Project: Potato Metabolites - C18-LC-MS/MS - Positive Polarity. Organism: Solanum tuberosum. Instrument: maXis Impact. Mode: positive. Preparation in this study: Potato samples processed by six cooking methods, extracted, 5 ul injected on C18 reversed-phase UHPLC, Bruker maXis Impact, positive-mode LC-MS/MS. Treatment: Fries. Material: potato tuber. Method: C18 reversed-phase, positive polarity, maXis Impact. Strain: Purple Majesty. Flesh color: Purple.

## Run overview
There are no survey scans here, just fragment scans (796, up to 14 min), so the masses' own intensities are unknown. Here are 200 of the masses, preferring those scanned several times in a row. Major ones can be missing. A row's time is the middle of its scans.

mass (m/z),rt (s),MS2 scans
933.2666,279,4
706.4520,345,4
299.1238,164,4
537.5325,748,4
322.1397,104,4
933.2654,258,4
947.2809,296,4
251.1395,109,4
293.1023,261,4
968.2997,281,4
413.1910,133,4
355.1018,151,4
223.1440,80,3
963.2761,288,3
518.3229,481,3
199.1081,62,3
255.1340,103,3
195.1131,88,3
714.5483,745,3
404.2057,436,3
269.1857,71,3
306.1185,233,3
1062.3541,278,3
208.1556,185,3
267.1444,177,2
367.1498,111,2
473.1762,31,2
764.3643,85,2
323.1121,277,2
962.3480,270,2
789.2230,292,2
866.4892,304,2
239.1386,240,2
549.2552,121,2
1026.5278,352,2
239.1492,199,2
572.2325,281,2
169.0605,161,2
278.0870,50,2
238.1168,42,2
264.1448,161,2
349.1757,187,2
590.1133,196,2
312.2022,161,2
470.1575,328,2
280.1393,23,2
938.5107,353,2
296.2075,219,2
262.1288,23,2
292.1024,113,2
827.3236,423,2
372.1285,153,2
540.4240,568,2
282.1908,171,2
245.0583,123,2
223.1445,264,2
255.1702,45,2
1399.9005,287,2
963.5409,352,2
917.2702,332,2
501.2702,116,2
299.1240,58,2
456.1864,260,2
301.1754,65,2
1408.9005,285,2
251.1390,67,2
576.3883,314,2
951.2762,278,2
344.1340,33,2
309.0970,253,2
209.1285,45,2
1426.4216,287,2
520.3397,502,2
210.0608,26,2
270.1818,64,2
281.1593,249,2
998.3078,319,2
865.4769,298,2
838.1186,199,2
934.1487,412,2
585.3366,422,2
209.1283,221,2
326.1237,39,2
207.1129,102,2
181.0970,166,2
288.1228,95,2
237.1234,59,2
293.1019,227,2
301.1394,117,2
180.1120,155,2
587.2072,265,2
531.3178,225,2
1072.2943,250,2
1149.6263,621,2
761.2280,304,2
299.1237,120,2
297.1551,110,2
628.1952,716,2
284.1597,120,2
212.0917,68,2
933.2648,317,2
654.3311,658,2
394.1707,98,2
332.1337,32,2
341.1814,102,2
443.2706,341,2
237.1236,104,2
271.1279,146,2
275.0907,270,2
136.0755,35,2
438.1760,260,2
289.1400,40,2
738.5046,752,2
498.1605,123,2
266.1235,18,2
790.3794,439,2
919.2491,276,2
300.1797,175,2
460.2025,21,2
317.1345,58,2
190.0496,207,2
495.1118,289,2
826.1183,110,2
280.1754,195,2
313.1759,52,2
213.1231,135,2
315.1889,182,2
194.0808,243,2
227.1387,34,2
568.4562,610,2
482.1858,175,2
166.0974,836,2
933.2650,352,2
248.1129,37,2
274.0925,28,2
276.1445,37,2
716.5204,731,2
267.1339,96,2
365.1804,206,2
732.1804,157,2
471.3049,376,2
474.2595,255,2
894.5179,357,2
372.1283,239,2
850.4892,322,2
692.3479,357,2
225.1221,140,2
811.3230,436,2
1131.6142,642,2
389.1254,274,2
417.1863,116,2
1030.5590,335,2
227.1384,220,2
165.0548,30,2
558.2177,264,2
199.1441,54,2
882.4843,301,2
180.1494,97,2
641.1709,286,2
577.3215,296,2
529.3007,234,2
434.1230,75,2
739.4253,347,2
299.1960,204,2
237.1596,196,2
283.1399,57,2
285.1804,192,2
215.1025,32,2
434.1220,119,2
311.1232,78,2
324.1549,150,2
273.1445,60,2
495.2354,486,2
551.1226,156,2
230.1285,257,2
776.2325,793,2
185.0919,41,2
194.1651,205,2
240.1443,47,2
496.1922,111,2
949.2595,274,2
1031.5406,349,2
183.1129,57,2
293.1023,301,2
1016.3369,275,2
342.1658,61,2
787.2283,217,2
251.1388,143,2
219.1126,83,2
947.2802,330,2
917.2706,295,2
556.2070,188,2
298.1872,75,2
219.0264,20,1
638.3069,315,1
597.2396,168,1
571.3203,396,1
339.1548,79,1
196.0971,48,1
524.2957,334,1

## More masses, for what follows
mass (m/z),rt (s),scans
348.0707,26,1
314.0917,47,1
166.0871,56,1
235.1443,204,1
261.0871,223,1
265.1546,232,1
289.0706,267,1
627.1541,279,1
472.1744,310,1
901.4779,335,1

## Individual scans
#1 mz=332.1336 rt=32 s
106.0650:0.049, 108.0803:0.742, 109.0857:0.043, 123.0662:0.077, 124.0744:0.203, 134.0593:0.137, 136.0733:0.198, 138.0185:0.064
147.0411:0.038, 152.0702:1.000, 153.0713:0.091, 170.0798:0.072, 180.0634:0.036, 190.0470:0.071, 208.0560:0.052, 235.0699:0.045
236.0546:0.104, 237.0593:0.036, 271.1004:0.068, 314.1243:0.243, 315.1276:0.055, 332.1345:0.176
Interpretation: Mass differences fit C6H12O6 to 152.0702. [M+H]+ of C14H21NO8; a weak lead is Pyridoxine + O-Hex, Cc1ncc(COC2OC(CO)C(O)C(O)C2O)c(CO)c1O or something close to it. Estimated probability 0.65. Likely class: Pyridines and derivatives.
Chance of each structure for C14H21NO8 [M+H]+:
  Pyridoxine + O-Hex, Cc1ncc(COC2OC(CO)C(O)C(O)C2O)c(CO)c1O (23%)
  Cc1ncc(COCC2OC(O)C(O)C(O)C2O)c(CO)c1O (6%)
  Cc1ncc(COC2(CO)OC(CO)C(O)C2O)c(CO)c1O (4%)
  not listed (67%)

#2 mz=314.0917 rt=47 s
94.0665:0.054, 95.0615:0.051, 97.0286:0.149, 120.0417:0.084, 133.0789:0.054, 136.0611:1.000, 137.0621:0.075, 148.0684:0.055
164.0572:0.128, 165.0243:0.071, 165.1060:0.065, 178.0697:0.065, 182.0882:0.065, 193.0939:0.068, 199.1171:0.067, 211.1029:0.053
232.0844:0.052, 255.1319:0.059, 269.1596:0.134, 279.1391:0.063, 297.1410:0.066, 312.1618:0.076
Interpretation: [M+H]+ of C11H15N5O4S; a weak lead is 5'-Deoxy-5'-(methylsulfinyl)adenosine, C[S+]([O-])CC1OC(n2cnc3c(N)ncnc32)C(O)C1O or something close to it. Estimated probability 0.58.
Chance of each structure for C11H15N5O4S [M+H]+:
  5'-Deoxy-5'-(methylsulfinyl)adenosine, C[S+]([O-])CC1OC(n2cnc3c(N)ncnc32)C(O)C1O (14%)
  Nc1ncnc2c1ncn2C1OC(COCS)C(O)C1O (8%)
  CSC1(n2cnc3c(N)ncnc32)OC(CO)C(O)C1O (4%)
  COC1C(COS)OC(n2cnc3c(N)ncnc32)C1O (3%)
  COC1C(OS)C(CO)OC1n1cnc2c(N)ncnc21 (3%)
  not listed (68%)

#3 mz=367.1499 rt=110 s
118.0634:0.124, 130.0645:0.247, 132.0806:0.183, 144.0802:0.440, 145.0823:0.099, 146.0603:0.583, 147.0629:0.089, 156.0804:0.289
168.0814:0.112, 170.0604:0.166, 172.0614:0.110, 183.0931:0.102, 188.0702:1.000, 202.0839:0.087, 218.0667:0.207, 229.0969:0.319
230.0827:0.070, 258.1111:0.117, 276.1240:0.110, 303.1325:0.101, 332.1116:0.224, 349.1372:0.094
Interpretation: [M+H]+ of 1-beta-D-Glucopyranosyl-L-tryptophan (C17H22N2O7); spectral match. NC(Cc1cn(C2OC(CO)C(O)C(O)C2O)c2ccccc12)C(=O)O. Compound class: Nucleosides, nucleotides, and analogues > Nucleoside and nucleotide analogues.

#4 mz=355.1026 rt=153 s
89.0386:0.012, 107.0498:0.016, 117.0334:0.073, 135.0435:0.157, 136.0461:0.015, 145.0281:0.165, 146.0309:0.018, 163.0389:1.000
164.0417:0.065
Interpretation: Level 2: Chlorogenic Acid | C16H18O9 | [M+H]+ | C1(O)(C(=O)O)CC(O)C(O)C(OC(=O)C=Cc2ccc(O)c(O)c2)C1 Could also be Cryptochlorogenic acid (O=C(C=Cc1ccc(O)c(O)c1)OC1C(O)CC(O)(C(=O)O)CC1O). Belongs to Organic oxygen compounds / Organooxygen compounds.

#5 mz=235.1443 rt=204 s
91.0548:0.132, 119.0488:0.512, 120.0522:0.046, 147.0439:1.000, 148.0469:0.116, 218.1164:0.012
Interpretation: C13H18N2O2, seen as [M+H]+. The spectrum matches Coumaroyl putrescin, C(CCCN)NC(=O)C=Cc1ccc(O)cc1 (MSI level 2). Compound class: Phenylpropanoids and polyketides > Cinnamic acids and derivatives.

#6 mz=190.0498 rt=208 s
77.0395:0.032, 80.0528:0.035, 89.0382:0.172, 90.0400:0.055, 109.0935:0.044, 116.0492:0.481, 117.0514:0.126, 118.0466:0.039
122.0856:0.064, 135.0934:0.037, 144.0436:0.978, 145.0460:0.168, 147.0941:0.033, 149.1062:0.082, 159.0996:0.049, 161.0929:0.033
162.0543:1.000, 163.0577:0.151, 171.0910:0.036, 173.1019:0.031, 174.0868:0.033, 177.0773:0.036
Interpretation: Mass differences fit CO to 162.0543, CH2O2 to 144.0436, C2H2O3 to 116.0492. [M+H]+ of C10H7NO3, probably Kynurenic acid, O=C(O)c1cc(=O)c2ccccc2[nH]1. Estimated probability 0.74. Likely class: Quinolines and derivatives. A better scan would help confirm this.
Chance of each structure for C10H7NO3 [M+H]+:
  Kynurenic acid, O=C(O)c1cc(=O)c2ccccc2[nH]1 (74%)
  8-hydroxy-2-quinolinecarboxylic acid, O=C(O)c1ccc2cccc(O)c2n1 (5%)
  not listed (21%)

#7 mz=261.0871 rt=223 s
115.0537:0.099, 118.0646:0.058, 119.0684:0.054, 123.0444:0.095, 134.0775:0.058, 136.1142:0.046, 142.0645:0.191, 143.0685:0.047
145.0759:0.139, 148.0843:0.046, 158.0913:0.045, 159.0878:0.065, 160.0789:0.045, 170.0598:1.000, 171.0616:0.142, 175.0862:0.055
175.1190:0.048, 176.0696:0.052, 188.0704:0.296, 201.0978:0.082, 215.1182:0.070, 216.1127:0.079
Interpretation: Tentatively O=C(O)C1Cc2c([nH]c3ccccc23)C(C(=O)O)N1 (C13H12N2O4, [M+H]+). Estimated probability 0.53.
Chance of each structure for C13H12N2O4 [M+H]+:
  O=C(O)C1Cc2c([nH]c3ccccc23)C(C(=O)O)N1 (53%)
  not listed (47%)

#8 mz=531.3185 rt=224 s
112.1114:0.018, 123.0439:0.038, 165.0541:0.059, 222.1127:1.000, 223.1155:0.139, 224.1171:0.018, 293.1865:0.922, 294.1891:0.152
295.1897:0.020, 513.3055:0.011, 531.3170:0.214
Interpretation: [M+H]+ of C28H42N4O6, probably Kukoamine A, O=C(CCc1ccc(O)c(O)c1)NCCCNCCCCNCCCNC(=O)CCc1ccc(O)c(O)c1. Estimated probability 0.80. Likely class: Phenols.
Chance of each structure for C28H42N4O6 [M+H]+:
  Kukoamine A, O=C(CCc1ccc(O)c(O)c1)NCCCNCCCCNCCCNC(=O)CCc1ccc(O)c(O)c1 (80%)
  Kukoamine B, NCCCN(CCCCNCCCNC(=O)CCc1ccc(O)c(O)c1)C(=O)CCc1ccc(O)c(O)c1 (14%)
  not listed (6%)

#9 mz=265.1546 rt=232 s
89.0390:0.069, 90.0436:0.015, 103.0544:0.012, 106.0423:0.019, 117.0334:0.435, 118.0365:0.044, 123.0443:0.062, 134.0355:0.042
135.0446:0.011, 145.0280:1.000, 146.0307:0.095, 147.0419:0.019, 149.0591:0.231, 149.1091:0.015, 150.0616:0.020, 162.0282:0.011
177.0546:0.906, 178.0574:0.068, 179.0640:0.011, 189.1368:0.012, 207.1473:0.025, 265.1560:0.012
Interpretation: Putatively Feruloylputrescine (C14H20N2O3, [M+H]+): COc1cc(C=CC(=O)NCCCCN)ccc1O. (Phenylpropanoids and polyketides > Cinnamic acids and derivatives)

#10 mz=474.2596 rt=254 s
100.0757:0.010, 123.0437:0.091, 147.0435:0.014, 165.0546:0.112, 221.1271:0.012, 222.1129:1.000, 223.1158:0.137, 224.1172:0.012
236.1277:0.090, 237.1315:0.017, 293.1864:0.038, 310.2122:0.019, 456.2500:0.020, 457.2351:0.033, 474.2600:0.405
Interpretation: [M+H]+ of C25H35N3O6, probably Di-dihydrocaffeoyl spermidine, O=C(CCc1ccc(O)c(O)c1)NCCCCNCCCNC(=O)CCc1ccc(O)c(O)c1. Estimated probability 0.81. Likely class: Phenols.
Chance of each structure for C25H35N3O6 [M+H]+:
  Di-dihydrocaffeoyl spermidine, O=C(CCc1ccc(O)c(O)c1)NCCCCNCCCNC(=O)CCc1ccc(O)c(O)c1 (81%)
  NCCCCN(CCCNC(=O)CCc1ccc(O)c(O)c1)C(=O)CCc1ccc(O)c(O)c1 (6%)
  NCCCNCCCCN(C(=O)CCc1ccc(O)c(O)c1)C(=O)CCc1ccc(O)c(O)c1 (3%)
  NCCCN(CCCCNC(=O)CCc1ccc(O)c(O)c1)C(=O)CCc1ccc(O)c(O)c1 (3%)
  not listed (7%)

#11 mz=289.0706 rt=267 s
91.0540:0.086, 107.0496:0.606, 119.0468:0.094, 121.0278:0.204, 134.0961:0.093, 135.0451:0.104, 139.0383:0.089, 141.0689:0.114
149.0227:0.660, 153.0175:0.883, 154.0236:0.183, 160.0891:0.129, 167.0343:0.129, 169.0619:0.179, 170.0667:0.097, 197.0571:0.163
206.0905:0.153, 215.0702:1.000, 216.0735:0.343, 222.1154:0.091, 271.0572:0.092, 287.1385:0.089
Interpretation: Mass differences fit C2H2O3 to 215.0702. [M+H]+ of C15H12O6; a weak lead is Dihydrokaempferol, O=C1c2c(O)cc(O)cc2OC(c2ccc(O)cc2)C1O or something close to it. A better scan would help confirm this. Estimated probability 0.65.

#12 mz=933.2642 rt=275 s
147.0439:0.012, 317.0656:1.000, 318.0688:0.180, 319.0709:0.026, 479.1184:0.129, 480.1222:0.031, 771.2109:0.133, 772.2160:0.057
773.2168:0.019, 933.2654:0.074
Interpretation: [M]+ of Petunidin-3-coumaroyl rutinoside-5-glucoside (C43H49O23); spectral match. COc1cc(-c2[o+]c3cc(O)cc(OC4OC(CO)C(O)C(O)C4O)c3cc2OC2OC(COC3OC(C)C(OC(=O)C=Cc4ccc(O)cc4)C(O)C3O)C(O)C(O)C2O)cc(O)c1O Isomers are not excluded. Compound class: Phenylpropanoids and polyketides / Flavonoids.

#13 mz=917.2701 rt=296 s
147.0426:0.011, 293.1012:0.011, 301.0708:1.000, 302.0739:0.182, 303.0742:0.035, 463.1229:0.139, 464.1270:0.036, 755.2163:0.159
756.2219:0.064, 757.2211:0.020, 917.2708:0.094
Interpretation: Mass differences fit C6H10O5 to 755.2163. [M]+ of C43H49O22; a weak lead is Peonidin-3-(p-coumaroyl)-rutinoside-5-glucoside, COc1cc(-c2[o+]c3cc(O)cc(OC4OC(CO)C(O)C(O)C4O)c3cc2OC2OC(COC3OC(C)C(OC(=O)C=Cc4ccc(O)cc4)C(O)C3O)C(O)C(O)C2O)ccc1O or something close to it. Estimated probability 0.53. Likely class: Flavonoids.

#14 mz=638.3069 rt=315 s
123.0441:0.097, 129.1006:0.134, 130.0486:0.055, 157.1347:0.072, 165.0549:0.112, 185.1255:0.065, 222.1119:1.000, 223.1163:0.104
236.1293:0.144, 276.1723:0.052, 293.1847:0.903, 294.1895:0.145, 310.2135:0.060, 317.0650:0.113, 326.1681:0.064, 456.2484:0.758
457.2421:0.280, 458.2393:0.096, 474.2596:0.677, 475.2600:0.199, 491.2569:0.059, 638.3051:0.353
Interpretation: Tentatively O=C(CCc1ccc(O)c(O)c1)NCCCCN(CCCNC(=O)CCc1ccc(O)c(O)c1)C(=O)CCc1ccc(O)c(O)c1 (C34H43N3O9, [M+H]+). Estimated probability 0.57. Likely class: Phenols.
Chance of each structure for C34H43N3O9 [M+H]+:
  O=C(CCc1ccc(O)c(O)c1)NCCCCN(CCCNC(=O)CCc1ccc(O)c(O)c1)C(=O)CCc1ccc(O)c(O)c1 (57%)
  not listed (43%)

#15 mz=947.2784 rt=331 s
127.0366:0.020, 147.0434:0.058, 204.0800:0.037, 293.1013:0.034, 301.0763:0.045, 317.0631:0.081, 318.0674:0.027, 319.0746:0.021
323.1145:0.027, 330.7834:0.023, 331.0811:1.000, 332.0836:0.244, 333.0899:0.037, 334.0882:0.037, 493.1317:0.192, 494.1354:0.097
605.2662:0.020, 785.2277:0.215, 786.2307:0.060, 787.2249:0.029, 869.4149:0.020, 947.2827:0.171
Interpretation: Mass differences fit C6H10O5 to 785.2277. [M]+ of C44H51O23; a weak lead is Malvidin-3-(p-coumaroyl)-rutinoside-5-glucoside, COc1cc(-c2[o+]c3cc(O)cc(OC4OC(CO)C(O)C(O)C4O)c3cc2OC2OC(COC3OC(C)C(OC(=O)C=Cc4ccc(O)cc4)C(O)C3O)C(O)C(O)C2O)cc(OC)c1O or something close to it. Estimated probability 0.53. Likely class: Flavonoids.
Chance of each structure for C44H51O23 [M]+:
  Malvidin-3-(p-coumaroyl)-rutinoside-5-glucoside, COc1cc(-c2[o+]c3cc(O)cc(OC4OC(CO)C(O)C(O)C4O)c3cc2OC2OC(COC3OC(C)C(OC(=O)C=Cc4ccc(O)cc4)C(O)C3O)C(O)C(O)C2O)cc(OC)c1O (32%)
  COc1cc(-c2[o+]c3cc(O)cc(OC4OC(CO)C(O)C(O)C4O)c3cc2OC2OC(COC3OC(C)C(O)C(O)C3O)C(O)C(OC(=O)C=Cc3ccc(O)cc3)C2O)cc(OC)c1O (4%)
  not listed (64%)

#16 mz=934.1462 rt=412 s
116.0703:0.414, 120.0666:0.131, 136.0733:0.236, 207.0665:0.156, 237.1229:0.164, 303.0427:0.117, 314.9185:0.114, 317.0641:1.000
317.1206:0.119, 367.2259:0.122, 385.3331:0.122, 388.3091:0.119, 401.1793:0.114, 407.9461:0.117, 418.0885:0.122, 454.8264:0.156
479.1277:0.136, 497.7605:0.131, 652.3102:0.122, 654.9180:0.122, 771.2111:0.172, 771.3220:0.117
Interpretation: Tentatively 3-Hydroxy-3-methylglutaryl-CoA, CC(O)(CC(=O)O)CC(=O)SCCNC(=O)CCNC(=O)C(O)C(C)(C)COP(=O)(O)OP(=O)(O)OCC1OC(n2cnc3c(N)ncnc32)C(O)C1OP(=O)(O)O (C27H44N7O20P3S, [M+Na]+). Estimated probability 0.58. Likely class: Fatty Acyls.
Chance of each structure for C27H44N7O20P3S [M+Na]+:
  3-Hydroxy-3-methylglutaryl-CoA, CC(O)(CC(=O)O)CC(=O)SCCNC(=O)CCNC(=O)C(O)C(C)(C)COP(=O)(O)OP(=O)(O)OCC1OC(n2cnc3c(N)ncnc32)C(O)C1OP(=O)(O)O (58%)
  3-Hydroxyadipyl-CoA, CC(C)(COP(=O)(O)OP(=O)(O)OCC1OC(n2cnc3c(N)ncnc32)C(O)C1OP(=O)(O)O)C(O)C(=O)NCCC(=O)NCCSC(=O)CC(O)CCC(=O)O (8%)
  2-hydroxyadipoyl-CoA, CC(C)(COP(=O)(O)OP(=O)(O)OCC1OC(n2cnc3c(N)ncnc32)C(O)C1OP(=O)(O)O)C(O)C(=O)NCCC(=O)NCCSC(=O)C(O)CCCC(=O)O (4%)
  not listed (30%)

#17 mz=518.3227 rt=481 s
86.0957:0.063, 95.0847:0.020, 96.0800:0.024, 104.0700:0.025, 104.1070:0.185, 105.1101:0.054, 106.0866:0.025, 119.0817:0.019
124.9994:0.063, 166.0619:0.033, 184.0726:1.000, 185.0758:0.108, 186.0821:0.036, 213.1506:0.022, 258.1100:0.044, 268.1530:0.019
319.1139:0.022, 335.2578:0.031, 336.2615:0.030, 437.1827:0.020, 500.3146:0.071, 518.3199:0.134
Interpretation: Lipid: LPC 18:3 (C26H48NO7P, [M+H]+). Double-bond position and branching are not determined.

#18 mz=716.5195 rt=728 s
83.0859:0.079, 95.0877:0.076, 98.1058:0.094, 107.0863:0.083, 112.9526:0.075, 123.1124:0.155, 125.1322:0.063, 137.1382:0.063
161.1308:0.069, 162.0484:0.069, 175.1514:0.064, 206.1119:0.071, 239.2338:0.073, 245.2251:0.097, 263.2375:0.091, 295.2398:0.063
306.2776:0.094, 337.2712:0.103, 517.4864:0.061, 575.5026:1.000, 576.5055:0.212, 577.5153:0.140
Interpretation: Lipid: PE 34:2 (C39H74NO8P, [M+H]+).

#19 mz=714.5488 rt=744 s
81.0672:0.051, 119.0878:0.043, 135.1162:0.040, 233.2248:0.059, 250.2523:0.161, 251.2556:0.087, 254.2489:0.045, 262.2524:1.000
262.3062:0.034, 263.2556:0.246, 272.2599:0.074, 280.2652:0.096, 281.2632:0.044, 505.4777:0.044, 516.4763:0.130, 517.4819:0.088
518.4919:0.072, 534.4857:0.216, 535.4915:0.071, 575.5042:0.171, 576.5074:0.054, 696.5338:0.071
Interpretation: Mass differences fit C6H12O6 to 534.4857. A weak lead: HexCer 34:2;O3, C40H75NO9, [M+H]+. Estimated probability 0.52.

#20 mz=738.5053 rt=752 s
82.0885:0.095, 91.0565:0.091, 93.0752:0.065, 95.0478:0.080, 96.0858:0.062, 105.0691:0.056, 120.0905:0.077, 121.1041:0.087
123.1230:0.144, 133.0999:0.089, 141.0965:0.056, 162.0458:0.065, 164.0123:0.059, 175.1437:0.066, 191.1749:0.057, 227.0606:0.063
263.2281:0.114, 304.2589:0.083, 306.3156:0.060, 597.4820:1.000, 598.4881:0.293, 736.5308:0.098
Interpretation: Fragments are those of a phosphatidylethanolamine. Mass fits PE 36:5, C41H72NO8P, as [M+H]+. Sum composition; the individual chains are not resolved.

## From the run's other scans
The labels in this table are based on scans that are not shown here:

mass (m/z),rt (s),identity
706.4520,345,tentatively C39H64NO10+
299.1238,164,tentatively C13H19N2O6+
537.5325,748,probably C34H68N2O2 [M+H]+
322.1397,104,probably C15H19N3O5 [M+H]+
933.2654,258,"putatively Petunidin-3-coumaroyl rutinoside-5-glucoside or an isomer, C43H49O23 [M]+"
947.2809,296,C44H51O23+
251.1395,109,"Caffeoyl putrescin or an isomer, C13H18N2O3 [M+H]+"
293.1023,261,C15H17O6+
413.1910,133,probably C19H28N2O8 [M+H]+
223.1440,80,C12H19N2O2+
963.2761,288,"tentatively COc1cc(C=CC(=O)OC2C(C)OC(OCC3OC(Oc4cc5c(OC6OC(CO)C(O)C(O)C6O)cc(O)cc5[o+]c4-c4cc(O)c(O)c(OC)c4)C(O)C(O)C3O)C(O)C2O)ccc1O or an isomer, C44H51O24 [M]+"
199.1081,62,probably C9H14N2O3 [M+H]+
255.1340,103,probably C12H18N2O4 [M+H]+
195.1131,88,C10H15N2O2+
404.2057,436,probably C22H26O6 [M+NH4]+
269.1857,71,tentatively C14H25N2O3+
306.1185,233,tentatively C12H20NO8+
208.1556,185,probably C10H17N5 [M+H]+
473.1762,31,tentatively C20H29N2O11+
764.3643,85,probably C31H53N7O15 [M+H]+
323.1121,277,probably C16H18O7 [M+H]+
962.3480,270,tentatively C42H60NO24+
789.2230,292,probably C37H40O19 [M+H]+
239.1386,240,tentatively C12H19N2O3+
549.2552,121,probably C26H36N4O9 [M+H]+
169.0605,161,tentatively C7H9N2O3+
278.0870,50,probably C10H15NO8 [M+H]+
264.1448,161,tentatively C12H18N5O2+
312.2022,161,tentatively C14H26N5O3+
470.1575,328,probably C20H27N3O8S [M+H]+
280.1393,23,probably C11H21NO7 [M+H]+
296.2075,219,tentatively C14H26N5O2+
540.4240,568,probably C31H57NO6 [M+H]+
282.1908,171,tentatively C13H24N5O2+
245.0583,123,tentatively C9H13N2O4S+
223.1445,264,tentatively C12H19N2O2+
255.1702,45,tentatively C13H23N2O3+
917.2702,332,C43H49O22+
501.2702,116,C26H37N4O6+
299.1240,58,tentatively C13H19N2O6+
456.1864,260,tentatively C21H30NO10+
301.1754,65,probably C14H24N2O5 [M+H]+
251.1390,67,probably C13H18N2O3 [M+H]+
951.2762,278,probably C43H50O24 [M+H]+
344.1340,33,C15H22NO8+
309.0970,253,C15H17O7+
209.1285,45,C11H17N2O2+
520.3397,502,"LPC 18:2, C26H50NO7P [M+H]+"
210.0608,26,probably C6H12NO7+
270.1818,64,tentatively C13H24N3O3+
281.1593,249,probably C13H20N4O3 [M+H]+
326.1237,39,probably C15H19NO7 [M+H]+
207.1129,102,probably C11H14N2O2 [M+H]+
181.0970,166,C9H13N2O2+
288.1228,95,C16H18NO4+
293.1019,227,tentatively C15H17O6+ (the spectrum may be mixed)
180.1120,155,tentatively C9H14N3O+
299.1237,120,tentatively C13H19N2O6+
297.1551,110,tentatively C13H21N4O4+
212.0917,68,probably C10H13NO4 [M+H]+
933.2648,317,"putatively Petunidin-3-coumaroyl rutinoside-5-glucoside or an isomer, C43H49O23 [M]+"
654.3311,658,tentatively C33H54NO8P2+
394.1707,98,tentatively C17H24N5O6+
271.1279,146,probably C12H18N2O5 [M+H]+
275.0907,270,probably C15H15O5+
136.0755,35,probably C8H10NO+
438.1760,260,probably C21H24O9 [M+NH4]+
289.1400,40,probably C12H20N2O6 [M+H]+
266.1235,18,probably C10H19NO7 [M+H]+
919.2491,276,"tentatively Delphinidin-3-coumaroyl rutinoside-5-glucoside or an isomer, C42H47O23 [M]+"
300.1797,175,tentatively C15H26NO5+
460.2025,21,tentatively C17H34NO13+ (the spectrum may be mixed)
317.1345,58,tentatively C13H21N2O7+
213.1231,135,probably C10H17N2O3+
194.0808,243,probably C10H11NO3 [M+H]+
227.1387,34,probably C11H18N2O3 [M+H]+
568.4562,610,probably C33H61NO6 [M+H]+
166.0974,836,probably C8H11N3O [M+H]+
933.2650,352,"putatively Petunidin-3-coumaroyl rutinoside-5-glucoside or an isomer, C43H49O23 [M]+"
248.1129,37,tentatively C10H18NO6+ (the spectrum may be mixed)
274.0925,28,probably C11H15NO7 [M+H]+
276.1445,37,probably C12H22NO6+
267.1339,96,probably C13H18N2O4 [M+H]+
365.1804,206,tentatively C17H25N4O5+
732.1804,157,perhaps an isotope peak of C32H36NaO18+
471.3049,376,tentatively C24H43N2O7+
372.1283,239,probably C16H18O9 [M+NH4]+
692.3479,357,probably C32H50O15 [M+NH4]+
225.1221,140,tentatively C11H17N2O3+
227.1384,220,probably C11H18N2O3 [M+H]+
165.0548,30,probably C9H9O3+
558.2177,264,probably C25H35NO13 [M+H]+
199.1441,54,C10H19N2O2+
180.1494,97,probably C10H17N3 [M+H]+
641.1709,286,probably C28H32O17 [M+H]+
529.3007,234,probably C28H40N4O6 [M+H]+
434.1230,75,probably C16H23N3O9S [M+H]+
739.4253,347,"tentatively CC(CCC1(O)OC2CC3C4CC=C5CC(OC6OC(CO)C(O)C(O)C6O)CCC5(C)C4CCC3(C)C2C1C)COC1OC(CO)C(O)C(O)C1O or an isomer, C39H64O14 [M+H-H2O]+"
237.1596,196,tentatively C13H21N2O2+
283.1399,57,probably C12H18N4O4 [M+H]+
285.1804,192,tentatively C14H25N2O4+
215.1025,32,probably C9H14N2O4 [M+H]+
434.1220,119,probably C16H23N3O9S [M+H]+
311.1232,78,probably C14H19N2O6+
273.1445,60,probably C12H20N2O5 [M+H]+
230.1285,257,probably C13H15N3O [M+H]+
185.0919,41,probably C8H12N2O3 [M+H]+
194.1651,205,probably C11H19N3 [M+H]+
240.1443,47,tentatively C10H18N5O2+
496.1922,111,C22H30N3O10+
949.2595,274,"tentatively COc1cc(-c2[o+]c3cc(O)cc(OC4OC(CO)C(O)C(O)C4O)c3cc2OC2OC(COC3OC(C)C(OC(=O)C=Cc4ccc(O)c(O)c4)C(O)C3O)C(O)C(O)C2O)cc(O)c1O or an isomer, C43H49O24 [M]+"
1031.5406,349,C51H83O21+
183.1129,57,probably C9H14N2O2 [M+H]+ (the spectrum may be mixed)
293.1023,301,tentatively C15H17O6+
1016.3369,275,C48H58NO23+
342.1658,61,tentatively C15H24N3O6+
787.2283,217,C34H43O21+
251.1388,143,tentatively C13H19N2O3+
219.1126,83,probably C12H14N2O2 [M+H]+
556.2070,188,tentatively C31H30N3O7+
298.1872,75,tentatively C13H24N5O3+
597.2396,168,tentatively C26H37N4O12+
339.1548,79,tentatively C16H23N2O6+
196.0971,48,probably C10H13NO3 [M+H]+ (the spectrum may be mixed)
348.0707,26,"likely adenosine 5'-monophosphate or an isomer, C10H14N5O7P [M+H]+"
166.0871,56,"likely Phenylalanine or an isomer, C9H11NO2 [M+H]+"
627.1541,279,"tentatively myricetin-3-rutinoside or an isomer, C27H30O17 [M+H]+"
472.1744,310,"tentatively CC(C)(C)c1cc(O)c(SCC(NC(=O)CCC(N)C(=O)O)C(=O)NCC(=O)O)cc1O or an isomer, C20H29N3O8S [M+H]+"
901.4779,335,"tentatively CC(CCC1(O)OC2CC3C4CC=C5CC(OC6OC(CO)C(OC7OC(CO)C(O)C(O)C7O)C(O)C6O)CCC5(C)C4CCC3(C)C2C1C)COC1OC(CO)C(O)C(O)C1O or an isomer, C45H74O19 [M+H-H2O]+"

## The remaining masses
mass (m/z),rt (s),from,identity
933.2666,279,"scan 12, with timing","putatively Petunidin-3-coumaroyl rutinoside-5-glucoside or an isomer, C43H49O23 [M]+, though it may just be [M+H-H2O]+ of the molecule that gives 951.2762 (C43H50O24)"
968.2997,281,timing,probably [M+NH4]+ of the molecule that gives 951.2762 (C43H50O24)
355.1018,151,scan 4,"putatively Chlorogenic Acid or an isomer, C16H18O9 [M+H]+"
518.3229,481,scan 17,"LPC 18:3, C26H48NO7P [M+H]+"
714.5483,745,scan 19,"tentatively HexCer 34:2;O3, C40H75NO9 [M+H]+"
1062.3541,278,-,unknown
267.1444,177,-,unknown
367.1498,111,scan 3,"putatively 1-beta-D-Glucopyranosyl-L-tryptophan, C17H22N2O7 [M+H]+"
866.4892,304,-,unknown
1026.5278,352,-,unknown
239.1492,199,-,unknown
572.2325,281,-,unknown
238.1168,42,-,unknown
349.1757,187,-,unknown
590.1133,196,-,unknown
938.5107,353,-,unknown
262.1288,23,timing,probably [M+H-H2O]+ of the molecule that gives 280.1393 (C11H21NO7)
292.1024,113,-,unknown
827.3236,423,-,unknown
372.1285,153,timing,probably [M+NH4]+ of the molecule that gives 355.1018 (putatively Chlorogenic Acid or an isomer)
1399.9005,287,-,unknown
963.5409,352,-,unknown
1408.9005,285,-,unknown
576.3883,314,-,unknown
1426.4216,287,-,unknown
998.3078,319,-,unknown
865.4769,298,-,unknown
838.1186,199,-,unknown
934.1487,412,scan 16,"tentatively 3-Hydroxy-3-methylglutaryl-CoA, C27H44N7O20P3S [M+Na]+"
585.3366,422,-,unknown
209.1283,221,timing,probably [M+H-H2O]+ of the molecule that gives 227.1384 (C11H18N2O3)
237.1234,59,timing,probably [M+H-2H2O]+ of the molecule that gives 273.1445 (C12H20N2O5)
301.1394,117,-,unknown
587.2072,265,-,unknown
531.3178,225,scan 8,"likely Kukoamine A, C28H42N4O6 [M+H]+"
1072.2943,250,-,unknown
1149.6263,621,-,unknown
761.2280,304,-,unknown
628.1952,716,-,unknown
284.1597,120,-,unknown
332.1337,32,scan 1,"tentatively Pyridoxine + O-Hex or an isomer, C14H21NO8 [M+H]+"
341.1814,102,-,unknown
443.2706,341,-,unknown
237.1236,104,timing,probably [M+H-H2O]+ of the molecule that gives 255.1340 (C12H18N2O4)
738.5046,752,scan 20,"PE 36:5, C41H72NO8P [M+H]+"
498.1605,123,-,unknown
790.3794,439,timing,probably [2M+NH4]+ of the molecule that gives 404.2057 (C22H26O6)
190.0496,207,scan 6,"likely Kynurenic acid, C10H7NO3 [M+H]+"
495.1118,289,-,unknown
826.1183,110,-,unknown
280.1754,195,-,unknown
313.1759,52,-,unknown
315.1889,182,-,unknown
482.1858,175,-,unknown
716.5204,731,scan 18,"PE 34:2, C39H74NO8P [M+H]+"
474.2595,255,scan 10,"likely Di-dihydrocaffeoyl spermidine, C25H35N3O6 [M+H]+"
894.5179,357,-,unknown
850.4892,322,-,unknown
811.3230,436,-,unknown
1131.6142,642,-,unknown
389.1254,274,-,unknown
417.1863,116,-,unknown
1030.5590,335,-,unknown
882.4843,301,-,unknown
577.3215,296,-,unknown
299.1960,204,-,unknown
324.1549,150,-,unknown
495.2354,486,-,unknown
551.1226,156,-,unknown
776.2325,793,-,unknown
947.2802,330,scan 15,"tentatively Malvidin-3-(p-coumaroyl)-rutinoside-5-glucoside or an isomer, C44H51O23 [M]+"
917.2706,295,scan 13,"tentatively Peonidin-3-(p-coumaroyl)-rutinoside-5-glucoside or an isomer, C43H49O22 [M]+"
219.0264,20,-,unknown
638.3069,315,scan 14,"tentatively O=C(CCc1ccc(O)c(O)c1)NCCCCN(CCCNC(=O)CCc1ccc(O)c(O)c1)C(=O)CCc1ccc(O)c(O)c1, C34H43N3O9 [M+H]+"
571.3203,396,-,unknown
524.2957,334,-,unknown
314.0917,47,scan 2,"tentatively 5'-Deoxy-5'-(methylsulfinyl)adenosine or an isomer, C11H15N5O4S [M+H]+"
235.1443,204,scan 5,"putatively Coumaroyl putrescin, C13H18N2O2 [M+H]+"
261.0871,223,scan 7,"tentatively O=C(O)C1Cc2c([nH]c3ccccc23)C(C(=O)O)N1, C13H12N2O4 [M+H]+"
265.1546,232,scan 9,"putatively Feruloylputrescine, C14H20N2O3 [M+H]+"
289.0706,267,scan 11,"tentatively Dihydrokaempferol or an isomer, C15H12O6 [M+H]+"

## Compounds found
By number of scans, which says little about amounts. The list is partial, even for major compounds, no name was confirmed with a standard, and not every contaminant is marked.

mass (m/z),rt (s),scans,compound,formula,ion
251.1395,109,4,Caffeoyl putrescin or an isomer,C13H18N2O3,[M+H]+
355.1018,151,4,putatively Chlorogenic Acid or an isomer,C16H18O9,[M+H]+
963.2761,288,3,tentatively COc1cc(C=CC(=O)OC2C(C)OC(OCC3OC(Oc4cc5c(OC6OC(CO)C(O)C(O)C6O)cc(O)cc5[o+]c4-c4cc(O)c(O)c(OC)c4)C(O)C(O)C3O)C(O)C2O)ccc1O or an isomer,C44H51O24,[M]+
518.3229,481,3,LPC 18:3,C26H48NO7P,[M+H]+
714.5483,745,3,tentatively HexCer 34:2;O3,C40H75NO9,[M+H]+
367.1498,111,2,putatively 1-beta-D-Glucopyranosyl-L-tryptophan,C17H22N2O7,[M+H]+
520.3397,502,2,LPC 18:2,C26H50NO7P,[M+H]+
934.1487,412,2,tentatively 3-Hydroxy-3-methylglutaryl-CoA,C27H44N7O20P3S,[M+Na]+
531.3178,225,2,likely Kukoamine A,C28H42N4O6,[M+H]+
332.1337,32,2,tentatively Pyridoxine + O-Hex or an isomer,C14H21NO8,[M+H]+
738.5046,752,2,PE 36:5,C41H72NO8P,[M+H]+
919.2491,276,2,tentatively Delphinidin-3-coumaroyl rutinoside-5-glucoside or an isomer,C42H47O23,[M]+
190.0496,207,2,likely Kynurenic acid,C10H7NO3,[M+H]+
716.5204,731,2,PE 34:2,C39H74NO8P,[M+H]+
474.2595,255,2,likely Di-dihydrocaffeoyl spermidine,C25H35N3O6,[M+H]+
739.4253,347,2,tentatively CC(CCC1(O)OC2CC3C4CC=C5CC(OC6OC(CO)C(O)C(O)C6O)CCC5(C)C4CCC3(C)C2C1C)COC1OC(CO)C(O)C(O)C1O or an isomer,C39H64O14,[M+H-H2O]+
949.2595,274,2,tentatively COc1cc(-c2[o+]c3cc(O)cc(OC4OC(CO)C(O)C(O)C4O)c3cc2OC2OC(COC3OC(C)C(OC(=O)C=Cc4ccc(O)c(O)c4)C(O)C3O)C(O)C(O)C2O)cc(O)c1O or an isomer,C43H49O24,[M]+
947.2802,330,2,tentatively Malvidin-3-(p-coumaroyl)-rutinoside-5-glucoside or an isomer,C44H51O23,[M]+
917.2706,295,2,tentatively Peonidin-3-(p-coumaroyl)-rutinoside-5-glucoside or an isomer,C43H49O22,[M]+
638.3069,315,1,tentatively O=C(CCc1ccc(O)c(O)c1)NCCCCN(CCCNC(=O)CCc1ccc(O)c(O)c1)C(=O)CCc1ccc(O)c(O)c1,C34H43N3O9,[M+H]+
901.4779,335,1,tentatively CC(CCC1(O)OC2CC3C4CC=C5CC(OC6OC(CO)C(OC7OC(CO)C(O)C(O)C7O)C(O)C6O)CCC5(C)C4CCC3(C)C2C1C)COC1OC(CO)C(O)C(O)C1O or an isomer,C45H74O19,[M+H-H2O]+
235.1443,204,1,putatively Coumaroyl putrescin,C13H18N2O2,[M+H]+
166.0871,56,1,likely Phenylalanine or an isomer,C9H11NO2,[M+H]+
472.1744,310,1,tentatively CC(C)(C)c1cc(O)c(SCC(NC(=O)CCC(N)C(=O)O)C(=O)NCC(=O)O)cc1O or an isomer,C20H29N3O8S,[M+H]+
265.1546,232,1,putatively Feruloylputrescine,C14H20N2O3,[M+H]+
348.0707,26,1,likely adenosine 5'-monophosphate or an isomer,C10H14N5O7P,[M+H]+
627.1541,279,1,tentatively myricetin-3-rutinoside or an isomer,C27H30O17,[M+H]+
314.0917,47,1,tentatively 5'-Deoxy-5'-(methylsulfinyl)adenosine or an isomer,C11H15N5O4S,[M+H]+
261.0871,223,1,tentatively O=C(O)C1Cc2c([nH]c3ccccc23)C(C(=O)O)N1,C13H12N2O4,[M+H]+
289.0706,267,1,tentatively Dihydrokaempferol or an isomer,C15H12O6,[M+H]+